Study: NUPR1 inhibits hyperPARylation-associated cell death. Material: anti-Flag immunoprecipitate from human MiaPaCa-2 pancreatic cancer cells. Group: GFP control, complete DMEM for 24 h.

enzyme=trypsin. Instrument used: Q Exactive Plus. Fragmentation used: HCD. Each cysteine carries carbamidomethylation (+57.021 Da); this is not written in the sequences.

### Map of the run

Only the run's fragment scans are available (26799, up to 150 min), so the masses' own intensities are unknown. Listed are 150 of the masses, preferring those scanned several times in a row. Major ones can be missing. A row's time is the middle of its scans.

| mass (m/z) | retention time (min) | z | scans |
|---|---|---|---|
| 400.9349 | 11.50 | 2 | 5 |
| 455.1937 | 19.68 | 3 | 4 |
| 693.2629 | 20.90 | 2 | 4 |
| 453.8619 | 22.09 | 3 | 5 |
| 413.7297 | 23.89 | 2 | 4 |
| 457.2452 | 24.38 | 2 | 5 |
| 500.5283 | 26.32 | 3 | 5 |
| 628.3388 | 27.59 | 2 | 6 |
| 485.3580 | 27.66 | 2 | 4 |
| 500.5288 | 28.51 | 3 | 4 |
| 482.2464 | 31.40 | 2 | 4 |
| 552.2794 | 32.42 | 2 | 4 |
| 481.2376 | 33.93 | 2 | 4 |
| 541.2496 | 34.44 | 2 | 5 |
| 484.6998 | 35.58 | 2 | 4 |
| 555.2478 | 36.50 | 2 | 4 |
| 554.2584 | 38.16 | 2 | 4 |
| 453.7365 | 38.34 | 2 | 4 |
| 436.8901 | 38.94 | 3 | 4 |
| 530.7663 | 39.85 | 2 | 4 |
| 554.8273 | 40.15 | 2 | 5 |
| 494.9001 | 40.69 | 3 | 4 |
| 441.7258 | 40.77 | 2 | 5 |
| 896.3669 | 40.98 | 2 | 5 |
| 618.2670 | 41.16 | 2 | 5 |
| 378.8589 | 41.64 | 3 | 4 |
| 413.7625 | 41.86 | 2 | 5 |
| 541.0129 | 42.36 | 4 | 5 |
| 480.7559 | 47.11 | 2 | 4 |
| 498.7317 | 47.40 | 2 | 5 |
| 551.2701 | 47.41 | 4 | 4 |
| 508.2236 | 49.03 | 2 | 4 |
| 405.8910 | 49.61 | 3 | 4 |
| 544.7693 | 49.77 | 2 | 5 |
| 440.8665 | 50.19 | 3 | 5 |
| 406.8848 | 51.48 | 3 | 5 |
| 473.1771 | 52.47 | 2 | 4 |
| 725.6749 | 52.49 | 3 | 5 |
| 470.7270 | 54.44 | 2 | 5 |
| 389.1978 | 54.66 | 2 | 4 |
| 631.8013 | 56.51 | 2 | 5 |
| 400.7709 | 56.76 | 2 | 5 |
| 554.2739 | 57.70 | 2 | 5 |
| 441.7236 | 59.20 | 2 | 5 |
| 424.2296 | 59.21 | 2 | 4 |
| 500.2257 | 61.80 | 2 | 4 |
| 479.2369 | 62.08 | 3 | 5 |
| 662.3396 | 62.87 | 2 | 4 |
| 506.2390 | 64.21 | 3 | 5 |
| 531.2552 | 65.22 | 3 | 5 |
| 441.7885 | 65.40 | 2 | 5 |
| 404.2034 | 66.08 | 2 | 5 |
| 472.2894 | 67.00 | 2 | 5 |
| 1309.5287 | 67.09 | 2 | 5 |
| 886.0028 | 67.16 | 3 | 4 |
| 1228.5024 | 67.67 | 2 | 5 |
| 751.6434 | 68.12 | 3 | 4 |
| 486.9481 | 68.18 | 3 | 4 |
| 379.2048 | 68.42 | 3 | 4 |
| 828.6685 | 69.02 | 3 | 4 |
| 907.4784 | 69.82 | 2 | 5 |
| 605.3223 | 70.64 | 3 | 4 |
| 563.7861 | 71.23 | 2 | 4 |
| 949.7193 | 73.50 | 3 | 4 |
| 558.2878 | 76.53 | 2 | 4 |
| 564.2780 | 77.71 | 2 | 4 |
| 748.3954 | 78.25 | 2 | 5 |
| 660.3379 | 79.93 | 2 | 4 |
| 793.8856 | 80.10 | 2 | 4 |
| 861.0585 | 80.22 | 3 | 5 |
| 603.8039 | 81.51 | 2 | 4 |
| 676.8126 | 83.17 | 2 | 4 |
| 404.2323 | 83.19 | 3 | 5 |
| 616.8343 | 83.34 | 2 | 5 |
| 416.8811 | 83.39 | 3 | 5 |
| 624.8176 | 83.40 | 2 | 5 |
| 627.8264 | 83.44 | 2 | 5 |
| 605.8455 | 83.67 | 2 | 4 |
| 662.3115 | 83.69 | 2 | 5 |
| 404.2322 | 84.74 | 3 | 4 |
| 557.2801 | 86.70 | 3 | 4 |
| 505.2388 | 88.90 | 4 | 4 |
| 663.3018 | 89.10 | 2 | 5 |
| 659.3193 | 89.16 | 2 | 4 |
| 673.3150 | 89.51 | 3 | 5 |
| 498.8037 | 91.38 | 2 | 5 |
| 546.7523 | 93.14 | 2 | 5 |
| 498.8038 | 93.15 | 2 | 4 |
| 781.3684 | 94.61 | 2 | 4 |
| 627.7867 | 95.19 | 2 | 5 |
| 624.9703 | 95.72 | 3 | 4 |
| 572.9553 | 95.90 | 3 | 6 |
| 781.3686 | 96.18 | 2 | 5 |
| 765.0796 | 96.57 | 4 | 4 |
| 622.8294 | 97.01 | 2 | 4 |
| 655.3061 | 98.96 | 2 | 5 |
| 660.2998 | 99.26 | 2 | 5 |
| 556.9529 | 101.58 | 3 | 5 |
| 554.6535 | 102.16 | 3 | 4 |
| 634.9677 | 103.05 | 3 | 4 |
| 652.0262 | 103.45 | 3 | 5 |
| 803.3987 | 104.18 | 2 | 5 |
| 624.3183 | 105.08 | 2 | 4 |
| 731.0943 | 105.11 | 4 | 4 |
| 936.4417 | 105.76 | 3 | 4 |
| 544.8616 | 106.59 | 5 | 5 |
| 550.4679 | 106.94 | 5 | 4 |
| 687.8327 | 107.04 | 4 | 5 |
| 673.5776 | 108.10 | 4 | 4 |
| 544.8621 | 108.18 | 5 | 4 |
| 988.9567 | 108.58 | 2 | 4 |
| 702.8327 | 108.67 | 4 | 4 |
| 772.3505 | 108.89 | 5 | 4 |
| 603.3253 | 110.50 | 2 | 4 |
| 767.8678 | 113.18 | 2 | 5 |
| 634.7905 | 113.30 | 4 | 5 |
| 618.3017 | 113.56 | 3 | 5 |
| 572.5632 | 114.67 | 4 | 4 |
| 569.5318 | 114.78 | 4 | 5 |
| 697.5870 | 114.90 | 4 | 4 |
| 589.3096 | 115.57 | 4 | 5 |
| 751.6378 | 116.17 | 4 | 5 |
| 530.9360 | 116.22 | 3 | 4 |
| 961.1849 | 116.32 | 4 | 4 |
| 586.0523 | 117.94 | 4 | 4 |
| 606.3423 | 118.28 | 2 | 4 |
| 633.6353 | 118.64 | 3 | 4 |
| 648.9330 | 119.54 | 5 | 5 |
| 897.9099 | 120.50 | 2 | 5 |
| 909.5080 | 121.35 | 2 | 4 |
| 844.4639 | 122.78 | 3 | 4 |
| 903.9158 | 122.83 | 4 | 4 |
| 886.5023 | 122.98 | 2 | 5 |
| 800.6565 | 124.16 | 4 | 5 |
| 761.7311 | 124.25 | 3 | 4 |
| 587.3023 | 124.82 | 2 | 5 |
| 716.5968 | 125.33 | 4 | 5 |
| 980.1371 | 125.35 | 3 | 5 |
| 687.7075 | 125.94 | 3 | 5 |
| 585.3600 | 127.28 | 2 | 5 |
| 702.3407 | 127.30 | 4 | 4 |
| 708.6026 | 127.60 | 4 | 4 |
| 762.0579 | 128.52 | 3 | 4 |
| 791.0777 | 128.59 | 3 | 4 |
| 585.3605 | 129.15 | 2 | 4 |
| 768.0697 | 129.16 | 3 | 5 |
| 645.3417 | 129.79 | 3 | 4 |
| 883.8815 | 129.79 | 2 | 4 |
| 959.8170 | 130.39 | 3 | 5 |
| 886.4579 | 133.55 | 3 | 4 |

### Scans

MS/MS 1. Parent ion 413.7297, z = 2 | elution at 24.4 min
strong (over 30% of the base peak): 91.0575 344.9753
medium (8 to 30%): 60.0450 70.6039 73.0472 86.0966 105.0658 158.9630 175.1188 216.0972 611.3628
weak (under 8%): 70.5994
Leading candidate: QSVSHIR (confidence 80%)
Source protein: Transport and Golgi organization protein 6 homolog (TANGO6, Q9C0B7), if the peptide is right
Interpreted peaks:
| m/z | ion |
|---|---|
| 611.3628 | y5 |
| 60.0450 | imm. S |
| 86.0966 | imm. L/I |
| 216.0972 | b2 |
| 175.1188 | y1 |

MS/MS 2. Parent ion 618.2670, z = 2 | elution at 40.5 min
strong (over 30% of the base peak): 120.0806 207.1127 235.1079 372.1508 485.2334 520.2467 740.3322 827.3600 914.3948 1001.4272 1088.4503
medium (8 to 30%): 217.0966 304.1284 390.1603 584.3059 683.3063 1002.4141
Leading candidate: FSSSSGYGGGSSR (confidence 99%)
Source protein: Keratin, type I cytoskeletal 9 (KRT9, P35527) (or a close relative), a common contaminant
Interpreted peaks:
| m/z | ion |
|---|---|
| 120.0806 | imm. F |
| 827.3600 | y9 |
| 520.2467 | y6 |
| 740.3322 | y8 |
| 1001.4272 | y11 |
| 207.1127 | a2 |
| 914.3948 | y10 |
| 235.1079 | b2 |
| 1088.4503 | y12 |
| 683.3063 | y7 |
| 304.1284 | b3-H2O |
| 217.0966 | b2-H2O |

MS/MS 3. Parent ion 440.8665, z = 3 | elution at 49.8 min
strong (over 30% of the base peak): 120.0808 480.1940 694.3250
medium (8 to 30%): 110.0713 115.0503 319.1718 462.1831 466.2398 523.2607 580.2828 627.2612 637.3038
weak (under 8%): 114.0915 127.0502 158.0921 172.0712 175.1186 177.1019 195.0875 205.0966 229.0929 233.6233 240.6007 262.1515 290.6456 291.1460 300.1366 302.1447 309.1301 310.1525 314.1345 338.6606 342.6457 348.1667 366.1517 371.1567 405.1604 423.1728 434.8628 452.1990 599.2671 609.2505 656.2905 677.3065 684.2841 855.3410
Leading candidate: HGGGGGGFGGGGFGSR (confidence 99%)
Source protein: Keratin, type II cytoskeletal 2 epidermal (KRT2, P35908) (or a close relative), a common contaminant
Interpreted peaks:
| m/z | ion |
|---|---|
| 120.0808 | imm. F |
| 480.1940 | b7 |
| 694.3250 | y8 |
| 319.1718 | y3 |
| 637.3038 | y7 |
| 580.2828 | y6 |
| 523.2607 | y5 |
| 466.2398 | y4 |
| 110.0713 | imm. H |
| 462.1831 | b7-H2O |
| 115.0503 | int(GG) |
| 627.2612 | b8 |
| 452.1990 | a7 |
| 342.6457 | b9^2 |
| 599.2671 | a8 |
| 405.1604 | b6-H2O |
| 233.6233 | y4^2 |
| 423.1728 | b6 |
| 177.1019 | int(GF-CO) |
| 314.1345 | b8^2 |
| 172.0712 | int(GGG) |
| 195.0875 | b2 |
| 175.1186 | y1 |
| 205.0966 | int(GF) |
| 229.0929 | int(GGGG) |
| 302.1447 | y3-NH3 |
| 684.2841 | b9 |
| 434.8628 | prec-H2O^3 |
| 158.0921 | y1-NH3 |
| 290.6456 | y6^2 |
| 855.3410 | b12 |
| 338.6606 | y8-H2O^2 |
| 371.1567 | b10^2 |
| 240.6007 | b7^2 |
| 262.1515 | y2 |
| 366.1517 | b5 |
| 609.2505 | b8-H2O |
| 309.1301 | b4 |
| 656.2905 | a9 |
| 310.1525 | y7-H2O^2 |

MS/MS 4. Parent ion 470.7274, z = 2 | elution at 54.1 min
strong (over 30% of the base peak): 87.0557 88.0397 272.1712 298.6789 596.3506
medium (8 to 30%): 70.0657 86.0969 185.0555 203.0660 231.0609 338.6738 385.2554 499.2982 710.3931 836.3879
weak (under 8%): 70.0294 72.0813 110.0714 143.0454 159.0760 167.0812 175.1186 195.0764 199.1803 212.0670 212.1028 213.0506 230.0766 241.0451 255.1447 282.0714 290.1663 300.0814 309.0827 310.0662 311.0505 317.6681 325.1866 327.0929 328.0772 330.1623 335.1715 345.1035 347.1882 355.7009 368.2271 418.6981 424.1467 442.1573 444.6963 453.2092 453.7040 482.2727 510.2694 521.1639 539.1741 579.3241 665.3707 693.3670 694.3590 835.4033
Leading candidate: DDNPNLPR (confidence 99%)
Source protein: Albumin (ALB, P02768)
Interpreted peaks:
| m/z | ion |
|---|---|
| 596.3506 | y5 |
| 88.0397 | a1 |
| 298.6789 | y5^2 |
| 87.0557 | imm. N |
| 272.1712 | y2 |
| 231.0609 | b2 |
| 499.2982 | y4 |
| 203.0660 | a2 |
| 70.0657 | imm. P |
| 710.3931 | y6 |
| 385.2554 | y3 |
| 86.0969 | imm. L/I |
| 212.1028 | int(NP) |
| 175.1186 | y1 |
| 345.1035 | b3 |
| 255.1447 | y2-NH3 |
| 482.2727 | y4-NH3 |
| 230.0766 | int(DN) |
| 579.3241 | y5-NH3 |
| 325.1866 | int(PNL) |
| 290.1663 | y5-NH3^2 |
| 539.1741 | b5-NH3 |
| 327.0929 | b3-H2O |
| 693.3670 | y6-NH3 |
| 213.0506 | b2-H2O |
| 347.1882 | y6-NH3^2 |
| 355.7009 | y6^2 |
| 424.1467 | b4-H2O |
| 328.0772 | b3-NH3 |
| 442.1573 | b4 |
| 368.2271 | y3-NH3 |

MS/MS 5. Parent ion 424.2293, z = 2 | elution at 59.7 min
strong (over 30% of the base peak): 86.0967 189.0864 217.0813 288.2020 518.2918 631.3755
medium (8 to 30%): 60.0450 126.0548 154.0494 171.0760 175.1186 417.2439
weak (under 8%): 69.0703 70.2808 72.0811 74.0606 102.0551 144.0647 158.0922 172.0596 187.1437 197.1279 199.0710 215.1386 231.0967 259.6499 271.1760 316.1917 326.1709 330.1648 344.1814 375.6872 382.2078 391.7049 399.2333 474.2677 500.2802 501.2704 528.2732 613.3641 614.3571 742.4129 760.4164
Leading candidate: SEITELR (confidence 99%)
Source protein: Keratin, type I cytoskeletal 10 (KRT10, P13645) (or a close relative), a common contaminant
Interpreted peaks:
| m/z | ion |
|---|---|
| 631.3755 | y5 |
| 189.0864 | a2 |
| 518.2918 | y4 |
| 217.0813 | b2 |
| 86.0967 | imm. L/I |
| 288.2020 | y2 |
| 417.2439 | y3 |
| 60.0450 | a1 |
| 175.1186 | y1 |
| 215.1386 | int(IT) |
| 271.1760 | y2-NH3 |
| 197.1279 | int(IT-H2O) |
| 760.4164 | y6 |
| 613.3641 | y5-H2O |
| 742.4129 | y6-H2O |
| 102.0551 | imm. E |
| 316.1917 | y5^2 |
| 187.1437 | int(IT-CO) |
| 326.1709 | int(EIT-H2O) |
| 259.6499 | y4^2 |
| 330.1648 | b3 |
| 231.0967 | int(TE) |
| 344.1814 | int(EIT) |
| 501.2704 | y4-NH3 |
| 158.0922 | y1-NH3 |
| 199.0710 | b2-H2O |
| 500.2802 | y4-H2O |
| 399.2333 | y3-H2O |
| 74.0606 | imm. T |

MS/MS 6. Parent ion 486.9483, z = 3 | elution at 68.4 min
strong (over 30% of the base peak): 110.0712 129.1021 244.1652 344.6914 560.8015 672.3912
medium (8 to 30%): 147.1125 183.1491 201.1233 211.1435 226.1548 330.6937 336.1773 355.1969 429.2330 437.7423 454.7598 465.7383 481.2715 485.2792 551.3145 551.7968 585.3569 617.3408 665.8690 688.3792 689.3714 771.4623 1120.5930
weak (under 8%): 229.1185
Leading candidate: KPLPDHVSIVEPK (confidence 99%)
Source protein: Small ribosomal subunit protein uS3 (RPS3, P23396)
Interpreted peaks:
| m/z | ion |
|---|---|
| 244.1652 | y2 |
| 129.1021 | y1-H2O |
| 560.8015 | y10^2 |
| 672.3912 | y6 |
| 344.6914 | b6^2 |
| 110.0712 | imm. H |
| 183.1491 | int(PL-CO) |
| 688.3792 | b6 |
| 226.1548 | b2 |
| 551.3145 | b5 |
| 147.1125 | y1 |
| 355.1969 | y3-H2O |
| 665.8690 | y12^2 |
| 437.7423 | b8^2 |
| 211.1435 | int(PL) |
| 1120.5930 | y10 |
| 551.7968 | y10-H2O^2 |
| 336.1773 | b6-NH3^2 |
| 201.1233 | int(SI) |
| 771.4623 | y7 |
| 481.2715 | prec-NH3^3 |
| 454.7598 | y8^2 |
| 617.3408 | y11^2 |
| 485.2792 | b9-H2O^2 |
| 429.2330 | b8-NH3^2 |
| 585.3569 | y5 |
| 229.1185 | int(VE) |

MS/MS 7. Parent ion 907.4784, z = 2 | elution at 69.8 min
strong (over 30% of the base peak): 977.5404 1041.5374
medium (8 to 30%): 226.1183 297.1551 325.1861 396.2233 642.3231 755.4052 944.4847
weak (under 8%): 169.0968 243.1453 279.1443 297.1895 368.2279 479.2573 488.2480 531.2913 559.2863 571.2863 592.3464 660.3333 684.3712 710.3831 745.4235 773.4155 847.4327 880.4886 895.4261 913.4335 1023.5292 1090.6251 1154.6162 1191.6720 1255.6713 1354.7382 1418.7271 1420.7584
Leading candidate: APQVYTIPPPKEQM[Oxidation]AK (confidence 99%)
Interpreted peaks:
| m/z | ion |
|---|---|
| 1041.5374 | y9 |
| 977.5404 | y9-CH4SO |
| 325.1861 | int(PQV) |
| 396.2233 | b4 |
| 755.4052 | b7-H2O |
| 642.3231 | b6-H2O |
| 226.1183 | int(PQ) |
| 944.4847 | y8 |
| 297.1551 | b3 |
| 559.2863 | b5 |
| 1255.6713 | y11 |
| 488.2480 | int(PQVY) |
| 660.3333 | b6 |
| 1418.7271 | y12 |
| 531.2913 | a5 |
| 1154.6162 | y10 |
| 368.2279 | a4 |
| 773.4155 | b7 |
| 1023.5292 | y9-H2O |
| 847.4327 | y7 |
| 1354.7382 | y12-CH4SO |
| 880.4886 | y8-CH4SO |
| 745.4235 | a7 |
| 1191.6720 | y11-CH4SO |
| 1090.6251 | y10-CH4SO |
| 169.0968 | b2 |
| 279.1443 | b3-H2O |

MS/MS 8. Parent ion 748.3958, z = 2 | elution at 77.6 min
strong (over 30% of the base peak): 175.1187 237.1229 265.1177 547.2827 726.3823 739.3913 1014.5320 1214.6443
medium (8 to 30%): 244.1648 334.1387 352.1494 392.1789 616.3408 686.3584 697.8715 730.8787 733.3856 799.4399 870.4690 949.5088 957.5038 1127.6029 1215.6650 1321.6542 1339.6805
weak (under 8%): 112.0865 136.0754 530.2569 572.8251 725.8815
Leading candidate: TYSLGSALRPSTSR (confidence 90%)
Source protein: Vimentin (VIM, P08670)
Interpreted peaks:
| m/z | ion |
|---|---|
| 739.3913 | prec-H2O^2 |
| 237.1229 | a2 |
| 547.2827 | y5 |
| 1014.5320 | y10-NH3 |
| 175.1187 | y1 |
| 265.1177 | b2 |
| 1214.6443 | y12-NH3 |
| 949.5088 | b9 |
| 352.1494 | b3 |
| 334.1387 | b3-H2O |
| 799.4399 | y7-NH3 |
| 957.5038 | y9-NH3 |
| 616.3408 | y12^2 |
| 686.3584 | y6-NH3 |
| 697.8715 | y13^2 |
| 530.2569 | y5-NH3 |
| 572.8251 | y11^2 |
| 136.0754 | imm. Y |
| 112.0865 | imm. R-NH3 |

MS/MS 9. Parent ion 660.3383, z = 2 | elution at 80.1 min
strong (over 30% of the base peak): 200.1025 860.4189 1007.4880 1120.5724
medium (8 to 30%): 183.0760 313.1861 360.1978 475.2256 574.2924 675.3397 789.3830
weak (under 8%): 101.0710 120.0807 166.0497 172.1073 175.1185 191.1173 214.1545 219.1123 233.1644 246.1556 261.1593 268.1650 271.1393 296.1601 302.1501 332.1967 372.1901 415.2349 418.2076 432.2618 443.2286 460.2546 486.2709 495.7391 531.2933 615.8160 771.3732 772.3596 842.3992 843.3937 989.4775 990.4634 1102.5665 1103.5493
Leading candidate: AQIFANTVDNAR (confidence 99%)
Source protein: Keratin, type I cytoskeletal 18 (KRT18, P05783) (or a close relative)
Interpreted peaks:
| m/z | ion |
|---|---|
| 200.1025 | b2 |
| 1007.4880 | y9 |
| 860.4189 | y8 |
| 1120.5724 | y10 |
| 789.3830 | y7 |
| 183.0760 | b2-NH3 |
| 313.1861 | b3 |
| 360.1978 | y3 |
| 675.3397 | y6 |
| 574.2924 | y5 |
| 475.2256 | y4 |
| 233.1644 | int(IF-CO) |
| 261.1593 | int(IF) |
| 990.4634 | y9-NH3 |
| 120.0807 | imm. F |
| 772.3596 | y7-NH3 |
| 843.3937 | y8-NH3 |
| 175.1185 | y1 |
| 172.1073 | a2 |
| 989.4775 | y9-H2O |
| 332.1967 | int(IFA) |
| 1103.5493 | y10-NH3 |
| 460.2546 | b4 |
| 443.2286 | b4-NH3 |
| 771.3732 | y7-H2O |
| 191.1173 | int(FA-CO) |
| 219.1123 | int(FA) |
| 101.0710 | imm. Q |
| 246.1556 | y2 |
| 495.7391 | y9-NH3^2 |
| 296.1601 | b3-NH3 |
| 1102.5665 | y10-H2O |
| 432.2618 | a4 |
| 531.2933 | b5 |
| 615.8160 | y11-H2O^2 |

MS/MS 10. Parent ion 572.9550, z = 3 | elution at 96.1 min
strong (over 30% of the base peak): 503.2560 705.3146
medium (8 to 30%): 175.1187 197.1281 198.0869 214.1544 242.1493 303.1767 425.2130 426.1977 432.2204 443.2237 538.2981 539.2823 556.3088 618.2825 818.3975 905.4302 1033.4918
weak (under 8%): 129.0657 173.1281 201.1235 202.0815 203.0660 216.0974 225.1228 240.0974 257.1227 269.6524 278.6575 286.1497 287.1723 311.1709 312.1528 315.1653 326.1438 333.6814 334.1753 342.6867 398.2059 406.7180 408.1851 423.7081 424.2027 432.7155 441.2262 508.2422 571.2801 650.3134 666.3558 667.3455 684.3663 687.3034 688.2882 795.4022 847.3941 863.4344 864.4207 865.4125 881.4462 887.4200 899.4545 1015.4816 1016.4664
Leading candidate: QISNLQQSISDAEQR (confidence 99%)
Source protein: Keratin, type II cytoskeletal 1 (KRT1, P04264) (or a close relative), a common contaminant
Interpreted peaks:
| m/z | ion |
|---|---|
| 705.3146 | y6 |
| 503.2560 | y4 |
| 905.4302 | y8 |
| 818.3975 | y7 |
| 618.2825 | y5 |
| 303.1767 | y2 |
| 443.2237 | b4 |
| 539.2823 | b5-NH3 |
| 556.3088 | b5 |
| 425.2130 | b4-H2O |
| 432.2204 | y3 |
| 214.1544 | a2 |
| 1033.4918 | y9 |
| 426.1977 | b4-NH3 |
| 198.0869 | int(QS-H2O) |
| 538.2981 | b5-H2O |
| 242.1493 | b2 |
| 175.1187 | y1 |
| 173.1281 | int(IS-CO) |
| 666.3558 | b6-H2O |
| 202.0815 | int(SN) |
| 684.3663 | b6 |
| 667.3455 | b6-NH3 |
| 881.4462 | b8-H2O |
| 1016.4664 | y9-NH3 |
| 315.1653 | int(ISN) |
| 508.2422 | y9-H2O^2 |
| 286.1497 | y2-NH3 |
| 1015.4816 | y9-H2O |
| 225.1228 | b2-NH3 |
| 201.1235 | int(IS) |
| 216.0974 | int(QS) |
| 795.4022 | b7-NH3 |
| 257.1227 | int(QQ) |
| 687.3034 | y6-H2O |
| 688.2882 | y6-NH3 |
| 203.0660 | int(SD) |
| 312.1528 | b3-NH3 |
| 311.1709 | b3-H2O |
| 887.4200 | y8-H2O |
| 899.4545 | b8 |

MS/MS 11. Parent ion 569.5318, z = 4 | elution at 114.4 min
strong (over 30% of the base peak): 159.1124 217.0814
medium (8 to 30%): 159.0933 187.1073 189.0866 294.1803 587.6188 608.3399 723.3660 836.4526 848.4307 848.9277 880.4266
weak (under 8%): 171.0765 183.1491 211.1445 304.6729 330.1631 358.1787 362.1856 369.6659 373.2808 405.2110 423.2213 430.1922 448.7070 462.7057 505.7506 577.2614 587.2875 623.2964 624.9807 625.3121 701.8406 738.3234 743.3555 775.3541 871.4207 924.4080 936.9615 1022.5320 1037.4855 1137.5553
Leading candidate: SVSELPIM[Oxidation]HQDWLN[Deamidated]GKEFK (confidence 98%)
Interpreted peaks:
| m/z | ion |
|---|---|
| 159.1124 | a2 |
| 217.0814 | int(SE) |
| 880.4266 | y14^2 |
| 723.3660 | y6 |
| 189.0866 | int(SE-CO) |
| 187.1073 | b2 |
| 848.9277 | y14-CH4SO^2 13C |
| 848.4307 | y14-CH4SO^2 |
| 608.3399 | y5 |
| 294.1803 | y2 |
| 587.6188 | y14^3 13C |
| 836.4526 | y7 |
| 159.0933 | imm. W |
| 587.2875 | y14^3 |
| 330.1631 | int(SEL) |
| 936.9615 | y15^2 |
| 625.3121 | y15^3 13C |
| 738.3234 | int(PIM[Oxidation]HQD) |
| 701.8406 | y11^2 |
| 183.1491 | int(LP-CO) |
| 358.1787 | int(PIM[Oxidation]) |
| 304.6729 | y5^2 |
| 871.4207 | y14-H2O^2 |
| 624.9807 | y15^3 |
| 775.3541 | y12^2 |
| 1137.5553 | y9 |
| 505.7506 | b9^2 |
| 623.2964 | int(PIM[Oxidation]HQ) |
| 1022.5320 | y8 |
| 743.3555 | y12-CH4SO^2 |
| 430.1922 | int(N[Deamidated]GKE) |
| 405.2110 | y3-H2O |
| 423.2213 | y3 |
| 362.1856 | y6^2 |
| 211.1445 | int(LP) |

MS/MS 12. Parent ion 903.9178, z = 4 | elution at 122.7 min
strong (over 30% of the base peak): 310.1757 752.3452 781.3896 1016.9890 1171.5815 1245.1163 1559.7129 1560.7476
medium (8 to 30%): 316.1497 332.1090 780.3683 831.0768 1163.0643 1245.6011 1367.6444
Leading candidate: SIDDTSNFDEFPESDILKPTVATSNHPETDYK (confidence 60%)
Source protein: Serine/threonine-protein kinase 38 (STK38, Q15208), if the peptide is right
Interpreted peaks:
| m/z | ion |
|---|---|
| 310.1757 | y2 |
| 1171.5815 | y21^2 |
| 781.3896 | y21^3 |
| 1559.7129 | y14 |
| 752.3452 | y6 |
| 1245.1163 | y22^2 |
| 780.3683 | y14^2 |
| 316.1497 | b3 |
| 1163.0643 | y21-NH3^2 |
| 332.1090 | int(DDT) |

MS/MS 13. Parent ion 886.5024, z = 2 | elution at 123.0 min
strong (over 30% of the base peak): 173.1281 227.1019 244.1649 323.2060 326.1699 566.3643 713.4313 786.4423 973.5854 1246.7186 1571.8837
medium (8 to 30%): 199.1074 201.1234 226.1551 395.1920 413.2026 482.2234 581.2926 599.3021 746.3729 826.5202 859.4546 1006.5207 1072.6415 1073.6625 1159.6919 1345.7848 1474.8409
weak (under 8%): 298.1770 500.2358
Leading candidate: TVPEVSSVFIFPPKPK (confidence 99%)
Interpreted peaks:
| m/z | ion |
|---|---|
| 566.3643 | y5 |
| 786.4423 | y14^2 |
| 227.1019 | int(PE) |
| 326.1699 | int(VPE) |
| 973.5854 | y8 |
| 173.1281 | a2 |
| 1246.7186 | y11 |
| 713.4313 | y6 |
| 323.2060 | int(PPK) |
| 244.1649 | y2 |
| 1571.8837 | y14 |
| 1345.7848 | y12 |
| 1159.6919 | y10 |
| 199.1074 | int(PE-CO) |
| 413.2026 | int(PEVS) |
| 1072.6415 | y9 |
| 826.5202 | y7 |
| 226.1551 | y2-H2O |
| 201.1234 | b2 |
| 1474.8409 | y13 |
| 599.3021 | int(PEVSSV) |
| 298.1770 | b3 |
| 500.2358 | int(PEVSS) |

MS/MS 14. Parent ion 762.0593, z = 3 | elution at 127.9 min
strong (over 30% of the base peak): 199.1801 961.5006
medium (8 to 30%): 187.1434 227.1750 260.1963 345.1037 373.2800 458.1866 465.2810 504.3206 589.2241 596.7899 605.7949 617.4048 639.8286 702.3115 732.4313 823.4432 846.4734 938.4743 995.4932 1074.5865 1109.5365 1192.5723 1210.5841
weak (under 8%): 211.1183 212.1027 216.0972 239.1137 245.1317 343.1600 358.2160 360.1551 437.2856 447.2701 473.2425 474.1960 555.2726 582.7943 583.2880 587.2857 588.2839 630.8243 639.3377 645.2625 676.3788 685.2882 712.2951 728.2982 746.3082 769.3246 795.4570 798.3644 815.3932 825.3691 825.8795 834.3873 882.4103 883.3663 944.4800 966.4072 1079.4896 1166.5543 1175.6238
Leading candidate: IITHPNFN[Deamidated]GNTLDNDIMLIK (confidence 99%)
Source protein: Trypsin (P00761, Sus scrofa), a common contaminant
Interpreted peaks:
| m/z | ion |
|---|---|
| 961.5006 | y8 |
| 199.1801 | a2 |
| 1074.5865 | y9 |
| 846.4734 | y7 |
| 1109.5365 | b10 |
| 504.3206 | y4 |
| 995.4932 | b9 |
| 596.7899 | b11-H2O^2 |
| 823.4432 | b7 |
| 1192.5723 | b11-H2O |
| 260.1963 | y2 |
| 373.2800 | y3 |
| 1210.5841 | b11 |
| 605.7949 | b11^2 |
| 617.4048 | y5 |
| 465.2810 | b4 |
| 227.1750 | b2 |
| 458.1866 | int(LDND) |
| 732.4313 | y6 |
| 345.1037 | int(DND) |
| 187.1434 | y3^2 |
| 938.4743 | b8 |
| 474.1960 | int(PNFN[Deamidated]) |
| 437.2856 | a4 |
| 676.3788 | b6 |
| 825.8795 | b15-NH3^2 |
| 239.1137 | int(TH) |
| 944.4800 | y8-NH3 |
| 447.2701 | b4-H2O |
| 1175.6238 | y10 |
| 645.2625 | int(PNFN[Deamidated]GN) |
| 343.1600 | int(LDN) |
| 216.0972 | int(NT) |
| 834.3873 | b15^2 |
| 212.1027 | int(PN) |
| 555.2726 | b10^2 |
| 245.1317 | int(IM) |
| 211.1183 | int(TH-CO) |
| 358.2160 | int(IML) |
| 360.1551 | int(DIM) |
| 882.4103 | b16-NH3^2 |
| 473.2425 | int(DIML) |

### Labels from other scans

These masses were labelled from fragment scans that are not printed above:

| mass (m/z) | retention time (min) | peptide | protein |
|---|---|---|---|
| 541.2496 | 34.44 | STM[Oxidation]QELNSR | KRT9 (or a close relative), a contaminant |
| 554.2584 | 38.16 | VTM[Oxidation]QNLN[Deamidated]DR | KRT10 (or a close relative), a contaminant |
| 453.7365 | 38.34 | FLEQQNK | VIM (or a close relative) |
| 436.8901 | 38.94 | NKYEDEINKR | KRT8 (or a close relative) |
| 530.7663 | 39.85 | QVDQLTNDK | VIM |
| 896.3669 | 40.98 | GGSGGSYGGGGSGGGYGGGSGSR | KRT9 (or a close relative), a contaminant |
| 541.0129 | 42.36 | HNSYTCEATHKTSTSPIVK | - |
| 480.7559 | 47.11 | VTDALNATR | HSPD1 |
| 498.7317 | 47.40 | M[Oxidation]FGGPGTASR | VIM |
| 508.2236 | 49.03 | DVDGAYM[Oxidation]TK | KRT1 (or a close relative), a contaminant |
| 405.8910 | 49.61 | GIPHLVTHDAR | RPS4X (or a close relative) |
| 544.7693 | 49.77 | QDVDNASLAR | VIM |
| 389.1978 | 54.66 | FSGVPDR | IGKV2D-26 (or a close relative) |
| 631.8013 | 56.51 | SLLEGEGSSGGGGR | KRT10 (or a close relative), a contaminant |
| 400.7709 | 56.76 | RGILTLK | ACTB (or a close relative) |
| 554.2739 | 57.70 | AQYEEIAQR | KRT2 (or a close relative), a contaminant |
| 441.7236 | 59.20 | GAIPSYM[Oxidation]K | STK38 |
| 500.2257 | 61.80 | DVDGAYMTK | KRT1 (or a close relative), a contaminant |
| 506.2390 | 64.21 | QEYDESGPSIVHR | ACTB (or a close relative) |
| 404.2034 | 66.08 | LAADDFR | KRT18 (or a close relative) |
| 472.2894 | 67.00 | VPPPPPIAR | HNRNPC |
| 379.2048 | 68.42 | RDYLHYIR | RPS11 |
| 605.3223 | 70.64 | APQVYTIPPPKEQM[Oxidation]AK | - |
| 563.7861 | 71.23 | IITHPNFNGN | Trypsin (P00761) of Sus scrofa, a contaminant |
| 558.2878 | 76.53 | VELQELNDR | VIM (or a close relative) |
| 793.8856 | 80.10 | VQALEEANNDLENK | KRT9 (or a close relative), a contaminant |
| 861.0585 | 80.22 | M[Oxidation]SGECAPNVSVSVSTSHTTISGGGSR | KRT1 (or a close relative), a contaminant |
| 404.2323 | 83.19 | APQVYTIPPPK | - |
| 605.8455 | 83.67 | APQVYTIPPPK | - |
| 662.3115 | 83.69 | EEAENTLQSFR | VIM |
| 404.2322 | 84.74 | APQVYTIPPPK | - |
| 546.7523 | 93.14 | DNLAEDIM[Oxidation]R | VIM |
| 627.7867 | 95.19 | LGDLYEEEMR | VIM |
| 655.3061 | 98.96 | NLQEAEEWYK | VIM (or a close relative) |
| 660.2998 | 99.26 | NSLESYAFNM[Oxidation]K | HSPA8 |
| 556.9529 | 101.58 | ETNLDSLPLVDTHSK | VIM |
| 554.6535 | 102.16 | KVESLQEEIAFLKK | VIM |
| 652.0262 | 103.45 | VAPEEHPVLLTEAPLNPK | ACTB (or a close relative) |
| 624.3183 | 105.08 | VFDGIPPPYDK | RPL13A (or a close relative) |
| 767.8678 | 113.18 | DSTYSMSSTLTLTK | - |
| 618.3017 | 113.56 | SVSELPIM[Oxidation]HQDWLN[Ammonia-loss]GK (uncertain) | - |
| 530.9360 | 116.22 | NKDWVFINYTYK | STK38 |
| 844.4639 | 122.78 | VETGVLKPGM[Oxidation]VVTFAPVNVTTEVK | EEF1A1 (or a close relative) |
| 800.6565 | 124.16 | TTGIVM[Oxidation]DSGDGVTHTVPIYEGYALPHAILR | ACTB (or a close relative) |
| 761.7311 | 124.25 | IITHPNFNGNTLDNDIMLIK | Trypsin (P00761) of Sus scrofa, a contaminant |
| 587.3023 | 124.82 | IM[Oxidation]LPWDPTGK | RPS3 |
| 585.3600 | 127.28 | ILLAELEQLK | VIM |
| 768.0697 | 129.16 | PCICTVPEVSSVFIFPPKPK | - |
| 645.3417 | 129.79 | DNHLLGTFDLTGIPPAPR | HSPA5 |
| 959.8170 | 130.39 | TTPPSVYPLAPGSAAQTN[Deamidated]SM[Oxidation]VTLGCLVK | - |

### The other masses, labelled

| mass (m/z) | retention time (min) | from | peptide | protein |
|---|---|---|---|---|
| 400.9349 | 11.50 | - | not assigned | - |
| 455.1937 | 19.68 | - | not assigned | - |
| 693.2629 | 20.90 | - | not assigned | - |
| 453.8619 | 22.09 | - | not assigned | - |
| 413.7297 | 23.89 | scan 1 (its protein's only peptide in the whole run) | QSVSHIR (uncertain) | TANGO6, if the peptide is right (rests on one peptide) |
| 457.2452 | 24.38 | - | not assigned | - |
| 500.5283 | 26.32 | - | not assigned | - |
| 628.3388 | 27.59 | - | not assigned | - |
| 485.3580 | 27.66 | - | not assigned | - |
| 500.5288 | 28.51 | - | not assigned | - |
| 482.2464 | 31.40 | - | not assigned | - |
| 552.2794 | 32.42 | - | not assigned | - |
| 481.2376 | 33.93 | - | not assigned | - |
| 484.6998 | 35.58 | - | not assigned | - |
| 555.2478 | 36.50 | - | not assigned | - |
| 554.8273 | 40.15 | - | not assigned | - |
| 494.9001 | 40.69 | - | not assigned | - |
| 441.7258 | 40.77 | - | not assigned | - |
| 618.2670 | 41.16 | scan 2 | FSSSSGYGGGSSR | KRT9 (or a close relative), a contaminant |
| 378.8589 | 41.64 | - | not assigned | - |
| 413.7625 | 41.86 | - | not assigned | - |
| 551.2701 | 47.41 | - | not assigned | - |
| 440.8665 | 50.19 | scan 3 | HGGGGGGFGGGGFGSR | KRT2 (or a close relative), a contaminant |
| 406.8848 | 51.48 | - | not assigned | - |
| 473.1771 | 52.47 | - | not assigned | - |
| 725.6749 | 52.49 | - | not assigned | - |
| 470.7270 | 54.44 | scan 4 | DDNPNLPR | ALB |
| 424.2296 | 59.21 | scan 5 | SEITELR | KRT10 (or a close relative), a contaminant |
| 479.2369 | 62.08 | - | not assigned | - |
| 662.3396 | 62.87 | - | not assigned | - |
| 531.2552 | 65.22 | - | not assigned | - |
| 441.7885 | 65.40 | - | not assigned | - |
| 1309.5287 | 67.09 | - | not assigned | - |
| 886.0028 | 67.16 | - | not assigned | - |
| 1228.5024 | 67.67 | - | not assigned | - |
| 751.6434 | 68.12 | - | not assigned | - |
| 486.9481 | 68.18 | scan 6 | KPLPDHVSIVEPK | RPS3 |
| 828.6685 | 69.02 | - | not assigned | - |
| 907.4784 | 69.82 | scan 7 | APQVYTIPPPKEQM[Oxidation]AK | - |
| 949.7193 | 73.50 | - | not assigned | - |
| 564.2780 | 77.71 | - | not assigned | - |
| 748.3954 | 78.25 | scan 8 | TYSLGSALRPSTSR | VIM |
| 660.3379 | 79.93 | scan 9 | AQIFANTVDNAR | KRT18 (or a close relative) |
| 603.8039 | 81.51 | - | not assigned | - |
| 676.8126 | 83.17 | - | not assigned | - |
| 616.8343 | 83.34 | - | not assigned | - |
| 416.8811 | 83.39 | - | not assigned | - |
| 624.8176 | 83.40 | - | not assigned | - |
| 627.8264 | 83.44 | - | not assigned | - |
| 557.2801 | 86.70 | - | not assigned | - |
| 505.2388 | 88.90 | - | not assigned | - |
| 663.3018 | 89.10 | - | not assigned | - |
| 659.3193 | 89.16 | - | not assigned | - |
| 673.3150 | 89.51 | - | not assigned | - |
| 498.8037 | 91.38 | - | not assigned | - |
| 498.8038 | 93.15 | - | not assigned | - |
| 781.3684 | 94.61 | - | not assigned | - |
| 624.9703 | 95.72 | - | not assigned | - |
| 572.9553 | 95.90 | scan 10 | QISNLQQSISDAEQR | KRT1 (or a close relative), a contaminant |
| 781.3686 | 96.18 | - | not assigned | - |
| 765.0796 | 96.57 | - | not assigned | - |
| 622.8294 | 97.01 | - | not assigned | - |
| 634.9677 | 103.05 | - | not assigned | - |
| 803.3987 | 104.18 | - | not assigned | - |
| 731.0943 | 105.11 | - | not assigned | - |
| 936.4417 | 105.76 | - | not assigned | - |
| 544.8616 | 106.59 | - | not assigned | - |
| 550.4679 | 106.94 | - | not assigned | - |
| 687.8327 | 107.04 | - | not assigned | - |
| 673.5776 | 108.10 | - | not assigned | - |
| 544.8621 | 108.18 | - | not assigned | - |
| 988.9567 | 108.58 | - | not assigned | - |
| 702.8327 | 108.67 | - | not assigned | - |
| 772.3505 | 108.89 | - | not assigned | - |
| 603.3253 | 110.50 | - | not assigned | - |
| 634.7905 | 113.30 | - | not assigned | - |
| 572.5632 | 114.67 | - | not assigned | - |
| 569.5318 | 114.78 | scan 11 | SVSELPIM[Oxidation]HQDWLN[Deamidated]GKEFK | - |
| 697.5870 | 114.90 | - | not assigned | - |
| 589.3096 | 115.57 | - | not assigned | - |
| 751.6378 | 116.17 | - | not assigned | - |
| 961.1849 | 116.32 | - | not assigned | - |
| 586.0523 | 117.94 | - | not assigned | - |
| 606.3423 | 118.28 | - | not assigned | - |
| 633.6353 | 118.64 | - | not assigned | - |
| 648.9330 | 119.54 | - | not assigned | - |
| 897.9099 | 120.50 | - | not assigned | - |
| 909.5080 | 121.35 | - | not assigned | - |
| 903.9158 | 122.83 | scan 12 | SIDDTSNFDEFPESDILKPTVATSNHPETDYK (uncertain) | STK38, if the peptide is right |
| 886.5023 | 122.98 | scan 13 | TVPEVSSVFIFPPKPK | - |
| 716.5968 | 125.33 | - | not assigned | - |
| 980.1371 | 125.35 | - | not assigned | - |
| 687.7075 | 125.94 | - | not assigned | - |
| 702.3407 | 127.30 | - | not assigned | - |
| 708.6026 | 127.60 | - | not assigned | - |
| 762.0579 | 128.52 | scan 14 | IITHPNFN[Deamidated]GNTLDNDIMLIK | Trypsin (P00761) of Sus scrofa, a contaminant |
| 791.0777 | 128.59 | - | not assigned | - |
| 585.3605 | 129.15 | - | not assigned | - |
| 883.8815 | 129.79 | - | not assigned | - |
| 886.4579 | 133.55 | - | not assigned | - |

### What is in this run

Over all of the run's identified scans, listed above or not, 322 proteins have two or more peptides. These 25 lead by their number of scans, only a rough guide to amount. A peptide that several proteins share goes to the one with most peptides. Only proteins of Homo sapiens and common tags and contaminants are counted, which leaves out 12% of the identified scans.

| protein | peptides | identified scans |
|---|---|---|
| Actin, cytoplasmic 1 (ACTB, P60709) | 27 | 214 |
| Vimentin (VIM, P08670) | 41 | 129 |
| Keratin, type II cytoskeletal 1 (KRT1, P04264), a common contaminant | 33 | 93 |
| Keratin, type I cytoskeletal 10 (KRT10, P13645), a common contaminant | 27 | 74 |
| Trypsin (P00761, Sus scrofa), a common contaminant | 7 | 74 |
| Serine/threonine-protein kinase 38 (STK38, Q15208) | 23 | 66 |
| Heat shock cognate 71 kDa protein (HSPA8, P11142) | 29 | 64 |
| Keratin, type I cytoskeletal 9 (KRT9, P35527), a common contaminant | 24 | 62 |
| Leucine-rich PPR motif-containing protein, mitochondrial (LRPPRC, P42704) | 45 | 57 |
| Albumin (ALB, P02768) | 35 | 55 |
| Keratin, type II cytoskeletal 8 (KRT8, P05787) | 27 | 53 |
| Immunoglobulin kappa variable 2D-26 (IGKV2D-26, A0A0A0MRZ7) (or a close relative) | 5 | 50 |
| Keratin, type II cytoskeletal 2 epidermal (KRT2, P35908), a common contaminant | 25 | 46 |
| Endoplasmic reticulum chaperone BiP (HSPA5, P11021) | 25 | 40 |
| Nucleolin (NCL, P19338) | 26 | 35 |
| Alpha-actinin-4 (ACTN4, O43707) | 27 | 34 |
| Stress-70 protein, mitochondrial (HSPA9, P38646) | 22 | 33 |
| Keratin, type I cytoskeletal 18 (KRT18, P05783) | 18 | 31 |
| Tubulin beta-4B chain (TUBB4B, P68371) | 12 | 29 |
| Kinesin-like protein KIF11 (KIF11, P52732) | 23 | 26 |
| Plectin (PLEC, Q15149) | 25 | 25 |
| Elongation factor 1-alpha 1 (EEF1A1, P68104) (or a close relative) | 12 | 25 |
| Tubulin alpha-1A chain (TUBA1A, Q71U36) (or a close relative) | 14 | 24 |
| Heat shock protein HSP 90-beta (HSP90AB1, P08238) | 17 | 23 |
| Prelamin-A/C (LMNA, P02545) | 18 | 22 |